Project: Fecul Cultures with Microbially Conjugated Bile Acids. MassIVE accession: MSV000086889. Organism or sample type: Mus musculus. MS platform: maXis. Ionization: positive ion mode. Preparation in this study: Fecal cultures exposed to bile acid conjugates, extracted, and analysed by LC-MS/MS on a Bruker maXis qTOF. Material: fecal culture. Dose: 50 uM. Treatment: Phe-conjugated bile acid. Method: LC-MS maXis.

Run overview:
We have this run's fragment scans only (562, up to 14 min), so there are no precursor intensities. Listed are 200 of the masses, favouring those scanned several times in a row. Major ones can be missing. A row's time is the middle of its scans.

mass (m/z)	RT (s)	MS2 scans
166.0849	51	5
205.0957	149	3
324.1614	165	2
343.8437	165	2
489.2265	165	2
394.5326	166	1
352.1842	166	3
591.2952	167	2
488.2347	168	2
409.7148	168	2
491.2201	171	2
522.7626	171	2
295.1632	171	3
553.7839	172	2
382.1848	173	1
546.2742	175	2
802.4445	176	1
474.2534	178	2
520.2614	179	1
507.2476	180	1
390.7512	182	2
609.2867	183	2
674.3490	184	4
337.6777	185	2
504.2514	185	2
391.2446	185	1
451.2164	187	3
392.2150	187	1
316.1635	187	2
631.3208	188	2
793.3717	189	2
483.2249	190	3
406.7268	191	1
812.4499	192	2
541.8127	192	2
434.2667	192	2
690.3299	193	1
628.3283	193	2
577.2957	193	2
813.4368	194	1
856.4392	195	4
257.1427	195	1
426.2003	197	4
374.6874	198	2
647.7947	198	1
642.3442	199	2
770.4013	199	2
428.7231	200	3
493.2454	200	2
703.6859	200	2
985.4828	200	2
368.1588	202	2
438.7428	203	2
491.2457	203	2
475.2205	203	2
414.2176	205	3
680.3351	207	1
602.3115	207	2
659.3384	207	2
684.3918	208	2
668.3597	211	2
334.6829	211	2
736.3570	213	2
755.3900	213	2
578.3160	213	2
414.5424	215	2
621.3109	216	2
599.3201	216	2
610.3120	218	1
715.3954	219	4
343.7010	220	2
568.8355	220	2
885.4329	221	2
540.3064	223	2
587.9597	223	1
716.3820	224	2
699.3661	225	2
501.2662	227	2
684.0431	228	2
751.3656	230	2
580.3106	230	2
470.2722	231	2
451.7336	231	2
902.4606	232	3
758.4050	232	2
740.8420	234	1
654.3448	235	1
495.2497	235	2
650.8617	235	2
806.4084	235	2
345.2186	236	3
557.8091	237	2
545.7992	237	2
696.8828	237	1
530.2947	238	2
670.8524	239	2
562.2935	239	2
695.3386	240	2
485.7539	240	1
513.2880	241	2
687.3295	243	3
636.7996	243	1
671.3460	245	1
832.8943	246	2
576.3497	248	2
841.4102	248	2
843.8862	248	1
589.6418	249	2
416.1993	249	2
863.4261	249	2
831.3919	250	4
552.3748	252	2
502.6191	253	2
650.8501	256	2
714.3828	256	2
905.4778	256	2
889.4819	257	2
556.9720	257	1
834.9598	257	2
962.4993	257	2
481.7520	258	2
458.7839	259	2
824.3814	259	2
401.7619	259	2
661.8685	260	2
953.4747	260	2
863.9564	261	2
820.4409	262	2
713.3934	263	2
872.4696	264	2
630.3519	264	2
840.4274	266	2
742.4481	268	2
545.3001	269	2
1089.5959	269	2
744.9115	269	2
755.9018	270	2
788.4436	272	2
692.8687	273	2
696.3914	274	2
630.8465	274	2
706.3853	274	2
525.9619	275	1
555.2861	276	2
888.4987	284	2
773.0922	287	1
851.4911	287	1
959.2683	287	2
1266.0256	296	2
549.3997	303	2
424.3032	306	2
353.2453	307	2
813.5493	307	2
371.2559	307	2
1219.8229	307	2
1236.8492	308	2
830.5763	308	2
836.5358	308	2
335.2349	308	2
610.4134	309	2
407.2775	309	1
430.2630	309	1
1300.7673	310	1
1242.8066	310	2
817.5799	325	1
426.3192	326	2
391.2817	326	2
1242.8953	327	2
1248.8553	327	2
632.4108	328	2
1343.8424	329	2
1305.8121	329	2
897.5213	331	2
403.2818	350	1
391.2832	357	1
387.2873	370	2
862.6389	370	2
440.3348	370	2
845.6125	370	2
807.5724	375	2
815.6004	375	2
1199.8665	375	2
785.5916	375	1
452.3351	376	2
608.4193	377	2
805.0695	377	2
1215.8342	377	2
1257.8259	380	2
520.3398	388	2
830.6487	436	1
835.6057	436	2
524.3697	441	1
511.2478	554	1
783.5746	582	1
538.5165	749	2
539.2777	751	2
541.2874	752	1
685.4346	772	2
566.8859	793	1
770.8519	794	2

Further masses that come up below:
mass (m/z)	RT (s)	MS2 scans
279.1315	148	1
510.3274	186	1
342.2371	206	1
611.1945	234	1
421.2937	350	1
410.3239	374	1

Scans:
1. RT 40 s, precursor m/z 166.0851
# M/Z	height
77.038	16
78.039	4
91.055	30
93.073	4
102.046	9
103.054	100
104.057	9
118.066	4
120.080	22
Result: Putatively Phenylalanine (C9H11NO2, [M+H]+): NC(Cc1ccccc1)C(=O)O Stereochemistry is not determined. Class: Organic acids and derivatives / Carboxylic acids and derivatives.
Peak formulas, by exact mass: 77.038 C6H5+ phenyl; 91.055 C7H7+ benzyl/tropylium; 103.054 C8H7+ (loss of CH5NO2); 120.080 C8H10N+ phenylalanine immonium

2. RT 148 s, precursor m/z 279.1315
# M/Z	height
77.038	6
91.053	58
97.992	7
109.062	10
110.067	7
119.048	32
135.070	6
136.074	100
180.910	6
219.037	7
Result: Tentatively tyrosyl-proline, NC(Cc1ccc(O)cc1)C(=O)N1CCCC1C(=O)O or a related isomer (C14H18N2O4, [M+H]+). Likely class: Carboxylic acids and derivatives.
Peak formulas, by exact mass: 77.038 C6H5+; 91.053 C7H7+ (loss of C7H12N2O4); 119.048 C8H7O+ (loss of C6H12N2O3); 136.074 C8H10NO+ (loss of C6H9NO3)

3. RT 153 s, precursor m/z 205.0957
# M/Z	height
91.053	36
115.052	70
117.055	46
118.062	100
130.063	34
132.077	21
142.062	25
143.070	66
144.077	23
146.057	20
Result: [M+H]+, C11H12N2O2, NC(Cc1c[nH]c2ccccc12)C(=O)O, Tryptophan [level 2]. Compound class: Organoheterocyclic compounds > Indoles and derivatives.
Peak formulas, by exact mass: 91.053 C7H7+ (loss of C4H6N2O2); 115.052 C9H7+ (loss of C2H6N2O2); 130.063 C9H8N+ indolylmethyl (quinolinium); 142.062 C10H8N+ (loss of CH5NO2); 146.057 C9H8NO+ (loss of C2H5NO)

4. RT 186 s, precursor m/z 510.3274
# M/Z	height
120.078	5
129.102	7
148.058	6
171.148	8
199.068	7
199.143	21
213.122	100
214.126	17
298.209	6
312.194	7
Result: Likely CC(C)C(N)C(=O)NC(C(=O)NC(C(=O)N1CCCC1C(=O)N1CCCC1C(=O)O)C(C)C)C(C)C or a close isomer (C25H43N5O6, [M+H]+). Likely class: Polypeptides.
Peak formulas, by exact mass: 120.078 C8H10N+; 129.102 C6H13N2O+; 148.058 C5H10NO4+; 171.148 C9H19N2O+; 199.068 C8H11N2O4+; 199.143 C10H19N2O2+; 213.122 C10H17N2O3+; 298.209 C15H28N3O3+

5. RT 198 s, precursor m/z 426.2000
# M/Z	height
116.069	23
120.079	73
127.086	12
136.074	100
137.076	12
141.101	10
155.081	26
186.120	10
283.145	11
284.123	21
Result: Tentatively Phe-Tyr-Pro, NC(Cc1ccccc1)C(=O)NC(Cc1ccc(O)cc1)C(=O)N1CCCC1C(=O)O or a related isomer (C23H27N3O5, [M+H]+). Likely class: Carboxylic acids and derivatives.
Peak formulas, by exact mass: 116.069 C5H10NO2+; 120.079 C8H10N+; 127.086 C6H11N2O+; 136.074 C8H10NO+; 141.101 C7H13N2O+; 155.081 C7H11N2O2+; 186.120 C8H16N3O2+; 283.145 C22H19+

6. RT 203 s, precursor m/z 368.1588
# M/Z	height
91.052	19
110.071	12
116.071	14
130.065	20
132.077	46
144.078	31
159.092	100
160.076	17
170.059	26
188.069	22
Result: Likely Tryptophyltyrosine, NC(Cc1c[nH]c2ccccc12)C(=O)NC(Cc1ccc(O)cc1)C(=O)O or a close isomer (C20H21N3O4, [M+H]+). Likely class: Carboxylic acids and derivatives.
Peak formulas, by exact mass: 91.052 C7H7+; 110.071 C5H8N3+; 130.065 C9H8N+; 144.078 C10H10N+; 159.092 C10H11N2+; 160.076 C10H10NO+; 170.059 C11H8NO+ (loss of C9H14N2O3); 188.069 C11H10NO2+ (loss of C9H12N2O2)

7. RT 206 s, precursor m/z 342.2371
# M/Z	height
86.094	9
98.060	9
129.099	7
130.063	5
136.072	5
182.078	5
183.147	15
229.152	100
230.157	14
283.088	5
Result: Tentatively diprotin A, CCC(C)C(N)C(=O)N1CCCC1C(=O)NC(C(=O)O)C(C)CC or a related isomer (C17H31N3O4, [M+H]+). Likely class: Carboxylic acids and derivatives.
Peak formulas, by exact mass: 86.094 C5H12N+; 98.060 C5H8NO+; 130.063 C9H8N+; 182.078 C9H12NO3+ (loss of C8H20N2O); 183.147 C10H19N2O+ (loss of C7H13NO3); 229.152 C11H21N2O3+ (loss of C6H11NO)
Structure candidates for C17H31N3O4 [M+H]+, most likely first: 0.37 diprotin A, CCC(C)C(N)C(=O)N1CCCC1C(=O)NC(C(=O)O)C(C)CC; 0.06 CCC(C)C(N)C(=O)N1CCC(C(=O)NC(C(=O)O)C(C)C)CC1; 0.03 Ile-Pro-Leu, CCC(C)C(N)C(=O)N1CCCC1C(=O)NC(CC(C)C)C(=O)O; 0.54 not listed

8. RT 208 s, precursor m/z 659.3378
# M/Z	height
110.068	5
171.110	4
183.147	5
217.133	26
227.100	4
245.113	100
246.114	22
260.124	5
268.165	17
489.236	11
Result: Likely CC(NC(=O)C(N)C(C)C)C(=O)N1CCCC1C(=O)NC(Cc1ccccc1)C(=O)N1CCCC1C(=O)NC(CCC(=O)O)C(=O)O or a close isomer (C32H46N6O9, [M+H]+). Likely class: Carboxylic acids and derivatives.
Peak formulas, by exact mass: 183.147 C10H19N2O+; 217.133 C13H17N2O+

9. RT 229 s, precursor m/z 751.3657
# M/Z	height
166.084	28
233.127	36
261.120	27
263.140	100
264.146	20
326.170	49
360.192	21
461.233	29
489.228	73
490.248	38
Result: Likely CC(C)C(NC(=O)C1CCCN1C(=O)C(N)Cc1ccc(O)cc1)C(=O)NC(CCC(=O)O)C(=O)N1CCCC1C(=O)NC(Cc1ccccc1)C(=O)O or a close isomer (C38H50N6O10, [M+H]+). Likely class: Carboxylic acids and derivatives. A better scan would help confirm this.
Peak formulas, by exact mass: 166.084 C9H12NO2+; 233.127 C13H17N2O2+; 261.120 C14H17N2O3+; 263.140 C19H19O+

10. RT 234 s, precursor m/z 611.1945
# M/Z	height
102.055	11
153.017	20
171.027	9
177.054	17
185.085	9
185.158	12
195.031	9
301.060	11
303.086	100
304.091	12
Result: Likely Hesperidin, COc1ccc(C2CC(=O)c3c(O)cc(OC4OC(COC5OC(C)C(O)C(O)C5O)C(O)C(O)C4O)cc3O2)cc1O or a close isomer (C28H34O15, [M+H]+). Likely class: Flavonoids.
Peak formulas, by exact mass: 153.017 C7H5O4+; 171.027 C7H7O5+; 177.054 C10H9O3+; 303.086 C16H15O6+
Structure candidates for C28H34O15 [M+H]+, most likely first: 0.04 COc1ccc(C2CC(=O)c3c(O)cc(OC4OC(C)C(O)C(O)C4OC4OC(CO)C(O)C(O)C4O)cc3O2)cc1O; 0.04 Hesperidin, COc1ccc(C2CC(=O)c3c(O)cc(OC4OC(COC5OC(C)C(O)C(O)C5O)C(O)C(O)C4O)cc3O2)cc1O; 0.03 COc1cc(O)cc(C2CC(=O)c3c(O)cc(OC4OC(CO)C(O)C(O)C4OC4OC(C)C(O)C(O)C4O)cc3O2)c1; 0.89 not listed

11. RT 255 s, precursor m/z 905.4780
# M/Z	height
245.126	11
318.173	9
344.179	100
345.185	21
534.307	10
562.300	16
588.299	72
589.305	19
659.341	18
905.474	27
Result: Tentatively CC(NC(=O)C(NC(=O)C(N)Cc1ccccc1)C(C)C)C(=O)N1CCCC1C(=O)NC(Cc1ccccc1)C(=O)N1CCCC1C(=O)NC(CCC(=O)O)C(=O)NC(C(=O)O)C(C)C or a related isomer (C46H64N8O11, [M+H]+). Likely class: Carboxylic acids and derivatives.
Peak formulas, by exact mass: 245.126 C14H17N2O2+; 905.474 C46H65N8O11+ (precursor)

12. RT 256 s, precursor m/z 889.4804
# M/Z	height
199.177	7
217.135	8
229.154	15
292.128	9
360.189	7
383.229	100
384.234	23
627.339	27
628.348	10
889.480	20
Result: Tentatively CCC(C)C(NC(=O)C1CCCN1C(=O)CNC(=O)C1CCCN1C(=O)C(Cc1ccccc1)NC(=O)C1CCCN1C(=O)C(Cc1ccc(O)cc1)NC(=O)C(N)C(C)C)C(=O)O or a related isomer (C46H64N8O10, [M+H]+). Likely class: Carboxylic acids and derivatives.
Structure candidates for C46H64N8O10 [M+H]+, most likely first: 0.38 CCC(C)C(NC(=O)C1CCCN1C(=O)CNC(=O)C1CCCN1C(=O)C(Cc1ccccc1)NC(=O)C1CCCN1C(=O)C(Cc1ccc(O)cc1)NC(=O)C(N)C(C)C)C(=O)O; 0.62 not listed

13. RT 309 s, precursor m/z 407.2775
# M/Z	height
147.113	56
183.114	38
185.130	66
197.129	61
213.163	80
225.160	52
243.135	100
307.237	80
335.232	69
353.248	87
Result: Level 3: C24H38O5 | [M+H]+ | 3-alpha-7-beta-12-keto or isomer | CC(CCC(=O)O)C1CCC2C3C(O)CC4CC(O)CCC4(C)C3CC(=O)C12C. Class: Lipids and lipid-like molecules / Steroids and steroid derivatives.
Peak formulas, by exact mass: 183.114 C14H15+; 185.130 C14H17+; 197.129 C15H17+; 213.163 C16H21+ (loss of C8H18O5); 307.237 C23H31+; 335.232 C24H31O+; 353.248 C24H33O2+ (loss of 3 H2O)

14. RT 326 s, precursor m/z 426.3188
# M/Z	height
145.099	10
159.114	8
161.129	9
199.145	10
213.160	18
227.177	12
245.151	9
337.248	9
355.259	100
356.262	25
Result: C24H40O5, seen as [M+NH4]+. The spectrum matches cholic acid, CC(CCC(=O)O)C1CCC2C3C(O)CC4CC(O)CCC4(C)C3CC(O)C12C (MSI level 2). Belongs to Steroids and steroid derivatives.
Peak formulas, by exact mass: 145.099 C11H13+; 159.114 C12H15+; 199.145 C15H19+; 213.160 C16H21+; 227.177 C17H23+; 337.248 C24H33O+; 355.259 C24H35O2+

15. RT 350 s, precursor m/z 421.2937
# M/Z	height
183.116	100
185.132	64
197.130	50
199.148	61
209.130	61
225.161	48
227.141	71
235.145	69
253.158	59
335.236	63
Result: Tentatively COC(=O)CCC(C)C1CCC2C3C(=O)CC4CC(O)CCC4(C)C3CC(O)C12C or a related isomer (C25H40O5, [M+H]+). Likely class: Steroids and steroid derivatives.
Peak formulas, by exact mass: 183.116 C14H15+; 185.132 C14H17+; 197.130 C15H17+; 209.130 C16H17+; 225.161 C17H21+; 227.141 C16H19O+; 335.236 C24H31O+
Structure candidates, most likely first: 0.40 COC(=O)CCC(C)C1CCC2C3C(=O)CC4CC(O)CCC4(C)C3CC(O)C12C as [M+H]+; 0.07 COC(=O)CCC(C)C1CC(O)C2C3C(O)CC4CC(O)CCC4(C)C3CC(O)C12C as [M+H-H2O]+; 0.53 not listed

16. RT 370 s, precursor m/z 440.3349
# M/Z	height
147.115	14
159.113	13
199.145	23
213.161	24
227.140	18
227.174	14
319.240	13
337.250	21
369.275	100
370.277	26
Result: Likely Cholic Acid, Methyl Ester, COC(=O)CCC(C)C1CCC2C3C(O)CC4CC(O)CCC4(C)C3CC(O)C12C or a close isomer (C25H42O5, [M+NH4]+). Likely class: Steroids and steroid derivatives.
Peak formulas, by exact mass: 147.115 C11H15+; 199.145 C15H19+; 213.161 C16H21+; 227.140 C16H19O+; 337.250 C24H33O+; 369.275 C25H37O2+
Structure candidates for C25H42O5 [M+NH4]+, most likely first: 0.09 Cholic Acid, Methyl Ester, COC(=O)CCC(C)C1CCC2C3C(O)CC4CC(O)CCC4(C)C3CC(O)C12C; 0.06 COC(=O)CCC(C)C1CC(O)C2C3C(O)CC4CC(O)CCC4(C)C3CCC12C; 0.85 not listed

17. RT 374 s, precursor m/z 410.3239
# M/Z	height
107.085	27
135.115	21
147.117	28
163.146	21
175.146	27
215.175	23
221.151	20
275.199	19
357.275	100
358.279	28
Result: C24H40O4, [M+NH4]+: ChenoDeoxyCholic acid or an isomer (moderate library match). CC(CCC(=O)O)C1CCC2C3C(O)CC4CC(O)CCC4(C)C3CCC12C The spectrum does not separate it from Deoxycholic acid (CC(CCC(=O)O)C1CCC2C3CCC4CC(O)CCC4(C)C3CC(O)C12C). Belongs to Lipids and lipid-like molecules > Steroids and steroid derivatives.
Peak formulas, by exact mass: 107.085 C8H11+; 135.115 C10H15+; 163.146 C12H19+; 175.146 C13H19+; 215.175 C16H23+; 221.151 C14H21O2+ (loss of C10H23NO2); 357.275 C24H37O2+ (loss of 2 H2O + NH3)

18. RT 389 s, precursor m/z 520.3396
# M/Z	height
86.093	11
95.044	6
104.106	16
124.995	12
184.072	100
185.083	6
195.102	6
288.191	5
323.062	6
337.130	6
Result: Fragments are those of a lysophosphatidylcholine. Mass fits LPC 18:2, C26H50NO7P, as [M+H]+. Double-bond position and branching are not determined.
Peak formulas, by exact mass: 104.106 C5H14NO+

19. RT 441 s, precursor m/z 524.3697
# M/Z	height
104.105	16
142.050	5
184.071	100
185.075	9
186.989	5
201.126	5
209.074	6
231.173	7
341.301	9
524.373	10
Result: LPC 18:0, C26H54NO7P, [M+H]+; lysophosphatidylcholine by its class-specific fragments. The spectrum gives chain length, not branching or attachment site.
Peak formulas, by exact mass: 104.105 C5H14NO+; 142.050 C6H8NO3+; 184.071 C5H15NO4P+; 201.126 C14H17O+; 231.173 C16H23O+; 341.301 C21H41O3+ (loss of C5H14NO4P)

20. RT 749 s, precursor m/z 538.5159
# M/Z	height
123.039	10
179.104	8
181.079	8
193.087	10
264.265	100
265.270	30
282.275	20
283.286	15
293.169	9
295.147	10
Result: [M+H]+ of Cer 18:1;O2/16:0, C34H67NO3 (rule-based lipid annotation).
Peak formulas, by exact mass: 179.104 C11H15O2+; 264.265 C18H34N+; 282.275 C18H36NO+

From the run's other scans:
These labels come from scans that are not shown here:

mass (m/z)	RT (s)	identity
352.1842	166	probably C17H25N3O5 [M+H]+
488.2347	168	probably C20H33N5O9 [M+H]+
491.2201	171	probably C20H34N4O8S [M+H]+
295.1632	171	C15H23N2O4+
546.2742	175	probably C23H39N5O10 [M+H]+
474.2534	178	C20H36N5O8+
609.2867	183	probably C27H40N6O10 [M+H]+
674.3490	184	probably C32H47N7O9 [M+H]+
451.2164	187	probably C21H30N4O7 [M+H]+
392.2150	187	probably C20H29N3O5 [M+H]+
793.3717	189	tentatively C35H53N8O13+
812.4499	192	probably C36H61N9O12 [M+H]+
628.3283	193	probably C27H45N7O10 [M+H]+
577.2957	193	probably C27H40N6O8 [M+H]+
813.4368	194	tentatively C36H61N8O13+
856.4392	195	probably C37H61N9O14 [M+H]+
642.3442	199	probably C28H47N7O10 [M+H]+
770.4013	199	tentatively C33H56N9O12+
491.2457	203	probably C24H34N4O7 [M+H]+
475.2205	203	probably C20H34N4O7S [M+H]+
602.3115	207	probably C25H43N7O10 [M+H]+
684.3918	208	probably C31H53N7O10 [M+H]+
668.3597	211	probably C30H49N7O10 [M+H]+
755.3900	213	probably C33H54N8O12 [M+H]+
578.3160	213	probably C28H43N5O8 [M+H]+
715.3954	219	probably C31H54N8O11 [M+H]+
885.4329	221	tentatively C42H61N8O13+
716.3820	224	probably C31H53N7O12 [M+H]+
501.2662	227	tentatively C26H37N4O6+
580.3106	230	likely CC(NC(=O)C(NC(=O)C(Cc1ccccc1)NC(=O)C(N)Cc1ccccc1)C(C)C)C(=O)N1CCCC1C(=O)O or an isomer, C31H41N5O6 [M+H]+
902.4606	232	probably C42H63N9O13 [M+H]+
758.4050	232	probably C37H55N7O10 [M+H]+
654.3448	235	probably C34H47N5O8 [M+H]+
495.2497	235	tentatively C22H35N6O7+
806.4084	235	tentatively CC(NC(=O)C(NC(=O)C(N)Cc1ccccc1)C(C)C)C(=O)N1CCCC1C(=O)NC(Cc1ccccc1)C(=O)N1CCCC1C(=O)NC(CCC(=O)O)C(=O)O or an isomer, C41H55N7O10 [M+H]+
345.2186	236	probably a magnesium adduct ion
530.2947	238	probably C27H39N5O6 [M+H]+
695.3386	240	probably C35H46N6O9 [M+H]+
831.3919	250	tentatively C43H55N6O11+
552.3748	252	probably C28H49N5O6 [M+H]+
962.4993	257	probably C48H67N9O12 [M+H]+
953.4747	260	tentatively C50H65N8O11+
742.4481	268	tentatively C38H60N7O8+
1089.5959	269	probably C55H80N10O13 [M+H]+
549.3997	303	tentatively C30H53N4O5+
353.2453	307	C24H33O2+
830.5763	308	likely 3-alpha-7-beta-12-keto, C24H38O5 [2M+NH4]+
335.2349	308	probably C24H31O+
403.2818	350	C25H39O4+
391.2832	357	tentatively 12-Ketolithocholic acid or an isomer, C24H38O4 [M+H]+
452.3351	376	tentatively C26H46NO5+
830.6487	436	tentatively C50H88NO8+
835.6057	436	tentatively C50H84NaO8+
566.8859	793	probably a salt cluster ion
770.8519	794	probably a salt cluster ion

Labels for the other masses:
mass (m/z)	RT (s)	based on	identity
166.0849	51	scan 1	putatively Phenylalanine, C9H11NO2 [M+H]+
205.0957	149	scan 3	putatively Tryptophan, C11H12N2O2 [M+H]+
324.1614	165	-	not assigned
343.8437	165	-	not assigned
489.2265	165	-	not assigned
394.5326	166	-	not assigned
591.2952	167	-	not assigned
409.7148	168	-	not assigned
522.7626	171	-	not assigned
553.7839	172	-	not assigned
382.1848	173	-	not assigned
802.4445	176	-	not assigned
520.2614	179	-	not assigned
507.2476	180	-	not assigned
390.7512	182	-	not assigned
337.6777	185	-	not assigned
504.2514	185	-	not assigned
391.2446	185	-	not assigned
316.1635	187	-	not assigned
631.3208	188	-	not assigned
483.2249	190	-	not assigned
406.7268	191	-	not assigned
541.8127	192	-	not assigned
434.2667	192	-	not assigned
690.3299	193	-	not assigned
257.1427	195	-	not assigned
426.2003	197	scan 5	tentatively Phe-Tyr-Pro or an isomer, C23H27N3O5 [M+H]+
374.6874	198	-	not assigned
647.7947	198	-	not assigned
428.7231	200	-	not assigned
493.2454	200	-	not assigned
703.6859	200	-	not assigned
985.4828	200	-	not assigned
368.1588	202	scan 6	likely Tryptophyltyrosine or an isomer, C20H21N3O4 [M+H]+
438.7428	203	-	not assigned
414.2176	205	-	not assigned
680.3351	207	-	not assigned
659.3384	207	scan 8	likely CC(NC(=O)C(N)C(C)C)C(=O)N1CCCC1C(=O)NC(Cc1ccccc1)C(=O)N1CCCC1C(=O)NC(CCC(=O)O)C(=O)O or an isomer, C32H46N6O9 [M+H]+
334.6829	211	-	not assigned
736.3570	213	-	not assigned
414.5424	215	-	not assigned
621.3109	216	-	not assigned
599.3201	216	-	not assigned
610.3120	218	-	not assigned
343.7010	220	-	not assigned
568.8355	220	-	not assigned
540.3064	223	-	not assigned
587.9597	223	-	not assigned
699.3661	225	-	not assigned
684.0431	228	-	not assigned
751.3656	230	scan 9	likely CC(C)C(NC(=O)C1CCCN1C(=O)C(N)Cc1ccc(O)cc1)C(=O)NC(CCC(=O)O)C(=O)N1CCCC1C(=O)NC(Cc1ccccc1)C(=O)O or an isomer, C38H50N6O10 [M+H]+
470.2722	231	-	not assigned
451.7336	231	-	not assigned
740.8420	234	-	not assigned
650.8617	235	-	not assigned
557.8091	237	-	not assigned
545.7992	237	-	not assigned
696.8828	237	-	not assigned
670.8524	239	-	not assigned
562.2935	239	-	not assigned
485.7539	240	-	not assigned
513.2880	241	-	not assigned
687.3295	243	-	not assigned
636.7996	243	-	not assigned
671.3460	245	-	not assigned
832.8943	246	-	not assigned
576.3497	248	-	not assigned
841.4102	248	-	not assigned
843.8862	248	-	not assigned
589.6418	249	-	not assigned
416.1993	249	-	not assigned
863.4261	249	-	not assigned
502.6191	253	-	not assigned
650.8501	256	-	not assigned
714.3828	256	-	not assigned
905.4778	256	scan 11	tentatively CC(NC(=O)C(NC(=O)C(N)Cc1ccccc1)C(C)C)C(=O)N1CCCC1C(=O)NC(Cc1ccccc1)C(=O)N1CCCC1C(=O)NC(CCC(=O)O)C(=O)NC(C(=O)O)C(C)C or an isomer, C46H64N8O11 [M+H]+
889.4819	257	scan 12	tentatively CCC(C)C(NC(=O)C1CCCN1C(=O)CNC(=O)C1CCCN1C(=O)C(Cc1ccccc1)NC(=O)C1CCCN1C(=O)C(Cc1ccc(O)cc1)NC(=O)C(N)C(C)C)C(=O)O or an isomer, C46H64N8O10 [M+H]+
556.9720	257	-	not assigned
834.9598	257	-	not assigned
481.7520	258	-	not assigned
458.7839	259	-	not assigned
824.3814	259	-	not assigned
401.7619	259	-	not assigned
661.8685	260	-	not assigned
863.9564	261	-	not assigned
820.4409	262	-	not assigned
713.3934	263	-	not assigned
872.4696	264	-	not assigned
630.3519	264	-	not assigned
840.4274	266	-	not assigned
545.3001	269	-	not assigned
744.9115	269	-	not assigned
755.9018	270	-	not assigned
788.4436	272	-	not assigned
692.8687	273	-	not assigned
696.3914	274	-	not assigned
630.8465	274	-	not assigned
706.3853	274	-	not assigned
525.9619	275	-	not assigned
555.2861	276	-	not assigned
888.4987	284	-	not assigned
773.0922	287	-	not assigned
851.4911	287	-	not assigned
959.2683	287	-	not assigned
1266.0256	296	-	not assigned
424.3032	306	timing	probably [M+NH4]+ of the molecule that gives 830.5763 (likely 3-alpha-7-beta-12-keto)
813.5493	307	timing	probably [2M+H]+ of the molecule that gives 830.5763 (likely 3-alpha-7-beta-12-keto)
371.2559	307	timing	probably [M+H-2H2O]+ of the molecule that gives 830.5763 (likely 3-alpha-7-beta-12-keto)
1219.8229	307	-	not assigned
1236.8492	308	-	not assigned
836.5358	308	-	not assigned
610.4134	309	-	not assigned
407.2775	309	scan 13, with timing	probably [M+H]+ of the molecule that gives 830.5763 (likely 3-alpha-7-beta-12-keto)
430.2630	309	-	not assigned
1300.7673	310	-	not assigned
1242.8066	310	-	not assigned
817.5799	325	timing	probably [2M+H]+ of the molecule that gives 426.3192 (putatively cholic acid)
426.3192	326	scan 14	putatively cholic acid, C24H40O5 [M+NH4]+
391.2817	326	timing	probably [M+H-H2O]+ of the molecule that gives 426.3192 (putatively cholic acid)
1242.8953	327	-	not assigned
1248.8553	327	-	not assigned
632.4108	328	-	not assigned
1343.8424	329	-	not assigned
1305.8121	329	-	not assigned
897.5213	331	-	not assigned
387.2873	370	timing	probably [M+H-2H2O]+ of the molecule that gives 440.3348 (likely Cholic Acid, Methyl Ester or an isomer)
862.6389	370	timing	probably [2M+NH4]+ of the molecule that gives 440.3348 (likely Cholic Acid, Methyl Ester or an isomer)
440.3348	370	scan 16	likely Cholic Acid, Methyl Ester or an isomer, C25H42O5 [M+NH4]+
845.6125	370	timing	probably [2M+H]+ of the molecule that gives 440.3348 (likely Cholic Acid, Methyl Ester or an isomer)
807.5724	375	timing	probably [2M+Na]+ of the molecule that gives 410.3239 (tentatively ChenoDeoxyCholic acid or an isomer)
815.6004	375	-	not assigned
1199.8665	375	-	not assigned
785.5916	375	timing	probably [2M+H]+ of the molecule that gives 410.3239 (tentatively ChenoDeoxyCholic acid or an isomer)
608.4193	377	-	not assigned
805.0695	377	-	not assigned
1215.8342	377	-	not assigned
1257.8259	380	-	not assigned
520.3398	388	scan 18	LPC 18:2, C26H50NO7P [M+H]+
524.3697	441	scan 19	LPC 18:0, C26H54NO7P [M+H]+
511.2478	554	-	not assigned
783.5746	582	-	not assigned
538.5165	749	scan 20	Cer 18:1;O2/16:0, C34H67NO3 [M+H]+
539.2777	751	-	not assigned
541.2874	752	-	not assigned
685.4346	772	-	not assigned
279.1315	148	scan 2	tentatively tyrosyl-proline or an isomer, C14H18N2O4 [M+H]+
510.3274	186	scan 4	likely CC(C)C(N)C(=O)NC(C(=O)NC(C(=O)N1CCCC1C(=O)N1CCCC1C(=O)O)C(C)C)C(C)C or an isomer, C25H43N5O6 [M+H]+
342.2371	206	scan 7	tentatively diprotin A or an isomer, C17H31N3O4 [M+H]+
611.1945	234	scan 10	likely Hesperidin or an isomer, C28H34O15 [M+H]+
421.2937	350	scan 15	tentatively COC(=O)CCC(C)C1CCC2C3C(=O)CC4CC(O)CCC4(C)C3CC(O)C12C or an isomer, C25H40O5 [M+H]+
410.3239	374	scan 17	tentatively ChenoDeoxyCholic acid or an isomer, C24H40O4 [M+NH4]+

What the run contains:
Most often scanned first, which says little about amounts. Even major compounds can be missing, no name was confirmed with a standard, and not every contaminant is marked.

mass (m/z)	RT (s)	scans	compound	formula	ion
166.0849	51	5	putatively Phenylalanine	C9H11NO2	[M+H]+
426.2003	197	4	tentatively Phe-Tyr-Pro or an isomer	C23H27N3O5	[M+H]+
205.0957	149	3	putatively Tryptophan	C11H12N2O2	[M+H]+
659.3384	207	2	likely CC(NC(=O)C(N)C(C)C)C(=O)N1CCCC1C(=O)NC(Cc1ccccc1)C(=O)N1CCCC1C(=O)NC(CCC(=O)O)C(=O)O or an isomer	C32H46N6O9	[M+H]+
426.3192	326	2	putatively cholic acid	C24H40O5	[M+NH4]+
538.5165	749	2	Cer 18:1;O2/16:0	C34H67NO3	[M+H]+
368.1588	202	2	likely Tryptophyltyrosine or an isomer	C20H21N3O4	[M+H]+
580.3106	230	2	likely CC(NC(=O)C(NC(=O)C(Cc1ccccc1)NC(=O)C(N)Cc1ccccc1)C(C)C)C(=O)N1CCCC1C(=O)O or an isomer	C31H41N5O6	[M+H]+
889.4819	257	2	tentatively CCC(C)C(NC(=O)C1CCCN1C(=O)CNC(=O)C1CCCN1C(=O)C(Cc1ccccc1)NC(=O)C1CCCN1C(=O)C(Cc1ccc(O)cc1)NC(=O)C(N)C(C)C)C(=O)O or an isomer	C46H64N8O10	[M+H]+
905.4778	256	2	tentatively CC(NC(=O)C(NC(=O)C(N)Cc1ccccc1)C(C)C)C(=O)N1CCCC1C(=O)NC(Cc1ccccc1)C(=O)N1CCCC1C(=O)NC(CCC(=O)O)C(=O)NC(C(=O)O)C(C)C or an isomer	C46H64N8O11	[M+H]+
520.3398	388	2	LPC 18:2	C26H50NO7P	[M+H]+
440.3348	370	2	likely Cholic Acid, Methyl Ester or an isomer	C25H42O5	[M+NH4]+
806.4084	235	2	tentatively CC(NC(=O)C(NC(=O)C(N)Cc1ccccc1)C(C)C)C(=O)N1CCCC1C(=O)NC(Cc1ccccc1)C(=O)N1CCCC1C(=O)NC(CCC(=O)O)C(=O)O or an isomer	C41H55N7O10	[M+H]+
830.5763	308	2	likely 3-alpha-7-beta-12-keto	C24H38O5	[2M+NH4]+
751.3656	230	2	likely CC(C)C(NC(=O)C1CCCN1C(=O)C(N)Cc1ccc(O)cc1)C(=O)NC(CCC(=O)O)C(=O)N1CCCC1C(=O)NC(Cc1ccccc1)C(=O)O or an isomer	C38H50N6O10	[M+H]+
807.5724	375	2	tentatively ChenoDeoxyCholic acid or an isomer	C24H40O4	probably [2M+Na]+
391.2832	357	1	tentatively 12-Ketolithocholic acid or an isomer	C24H38O4	[M+H]+
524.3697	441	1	LPC 18:0	C26H54NO7P	[M+H]+
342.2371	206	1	tentatively diprotin A or an isomer	C17H31N3O4	[M+H]+
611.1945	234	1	likely Hesperidin or an isomer	C28H34O15	[M+H]+
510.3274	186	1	likely CC(C)C(N)C(=O)NC(C(=O)NC(C(=O)N1CCCC1C(=O)N1CCCC1C(=O)O)C(C)C)C(C)C or an isomer	C25H43N5O6	[M+H]+
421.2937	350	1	tentatively COC(=O)CCC(C)C1CCC2C3C(=O)CC4CC(O)CCC4(C)C3CC(O)C12C or an isomer	C25H40O5	[M+H]+
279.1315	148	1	tentatively tyrosyl-proline or an isomer	C14H18N2O4	[M+H]+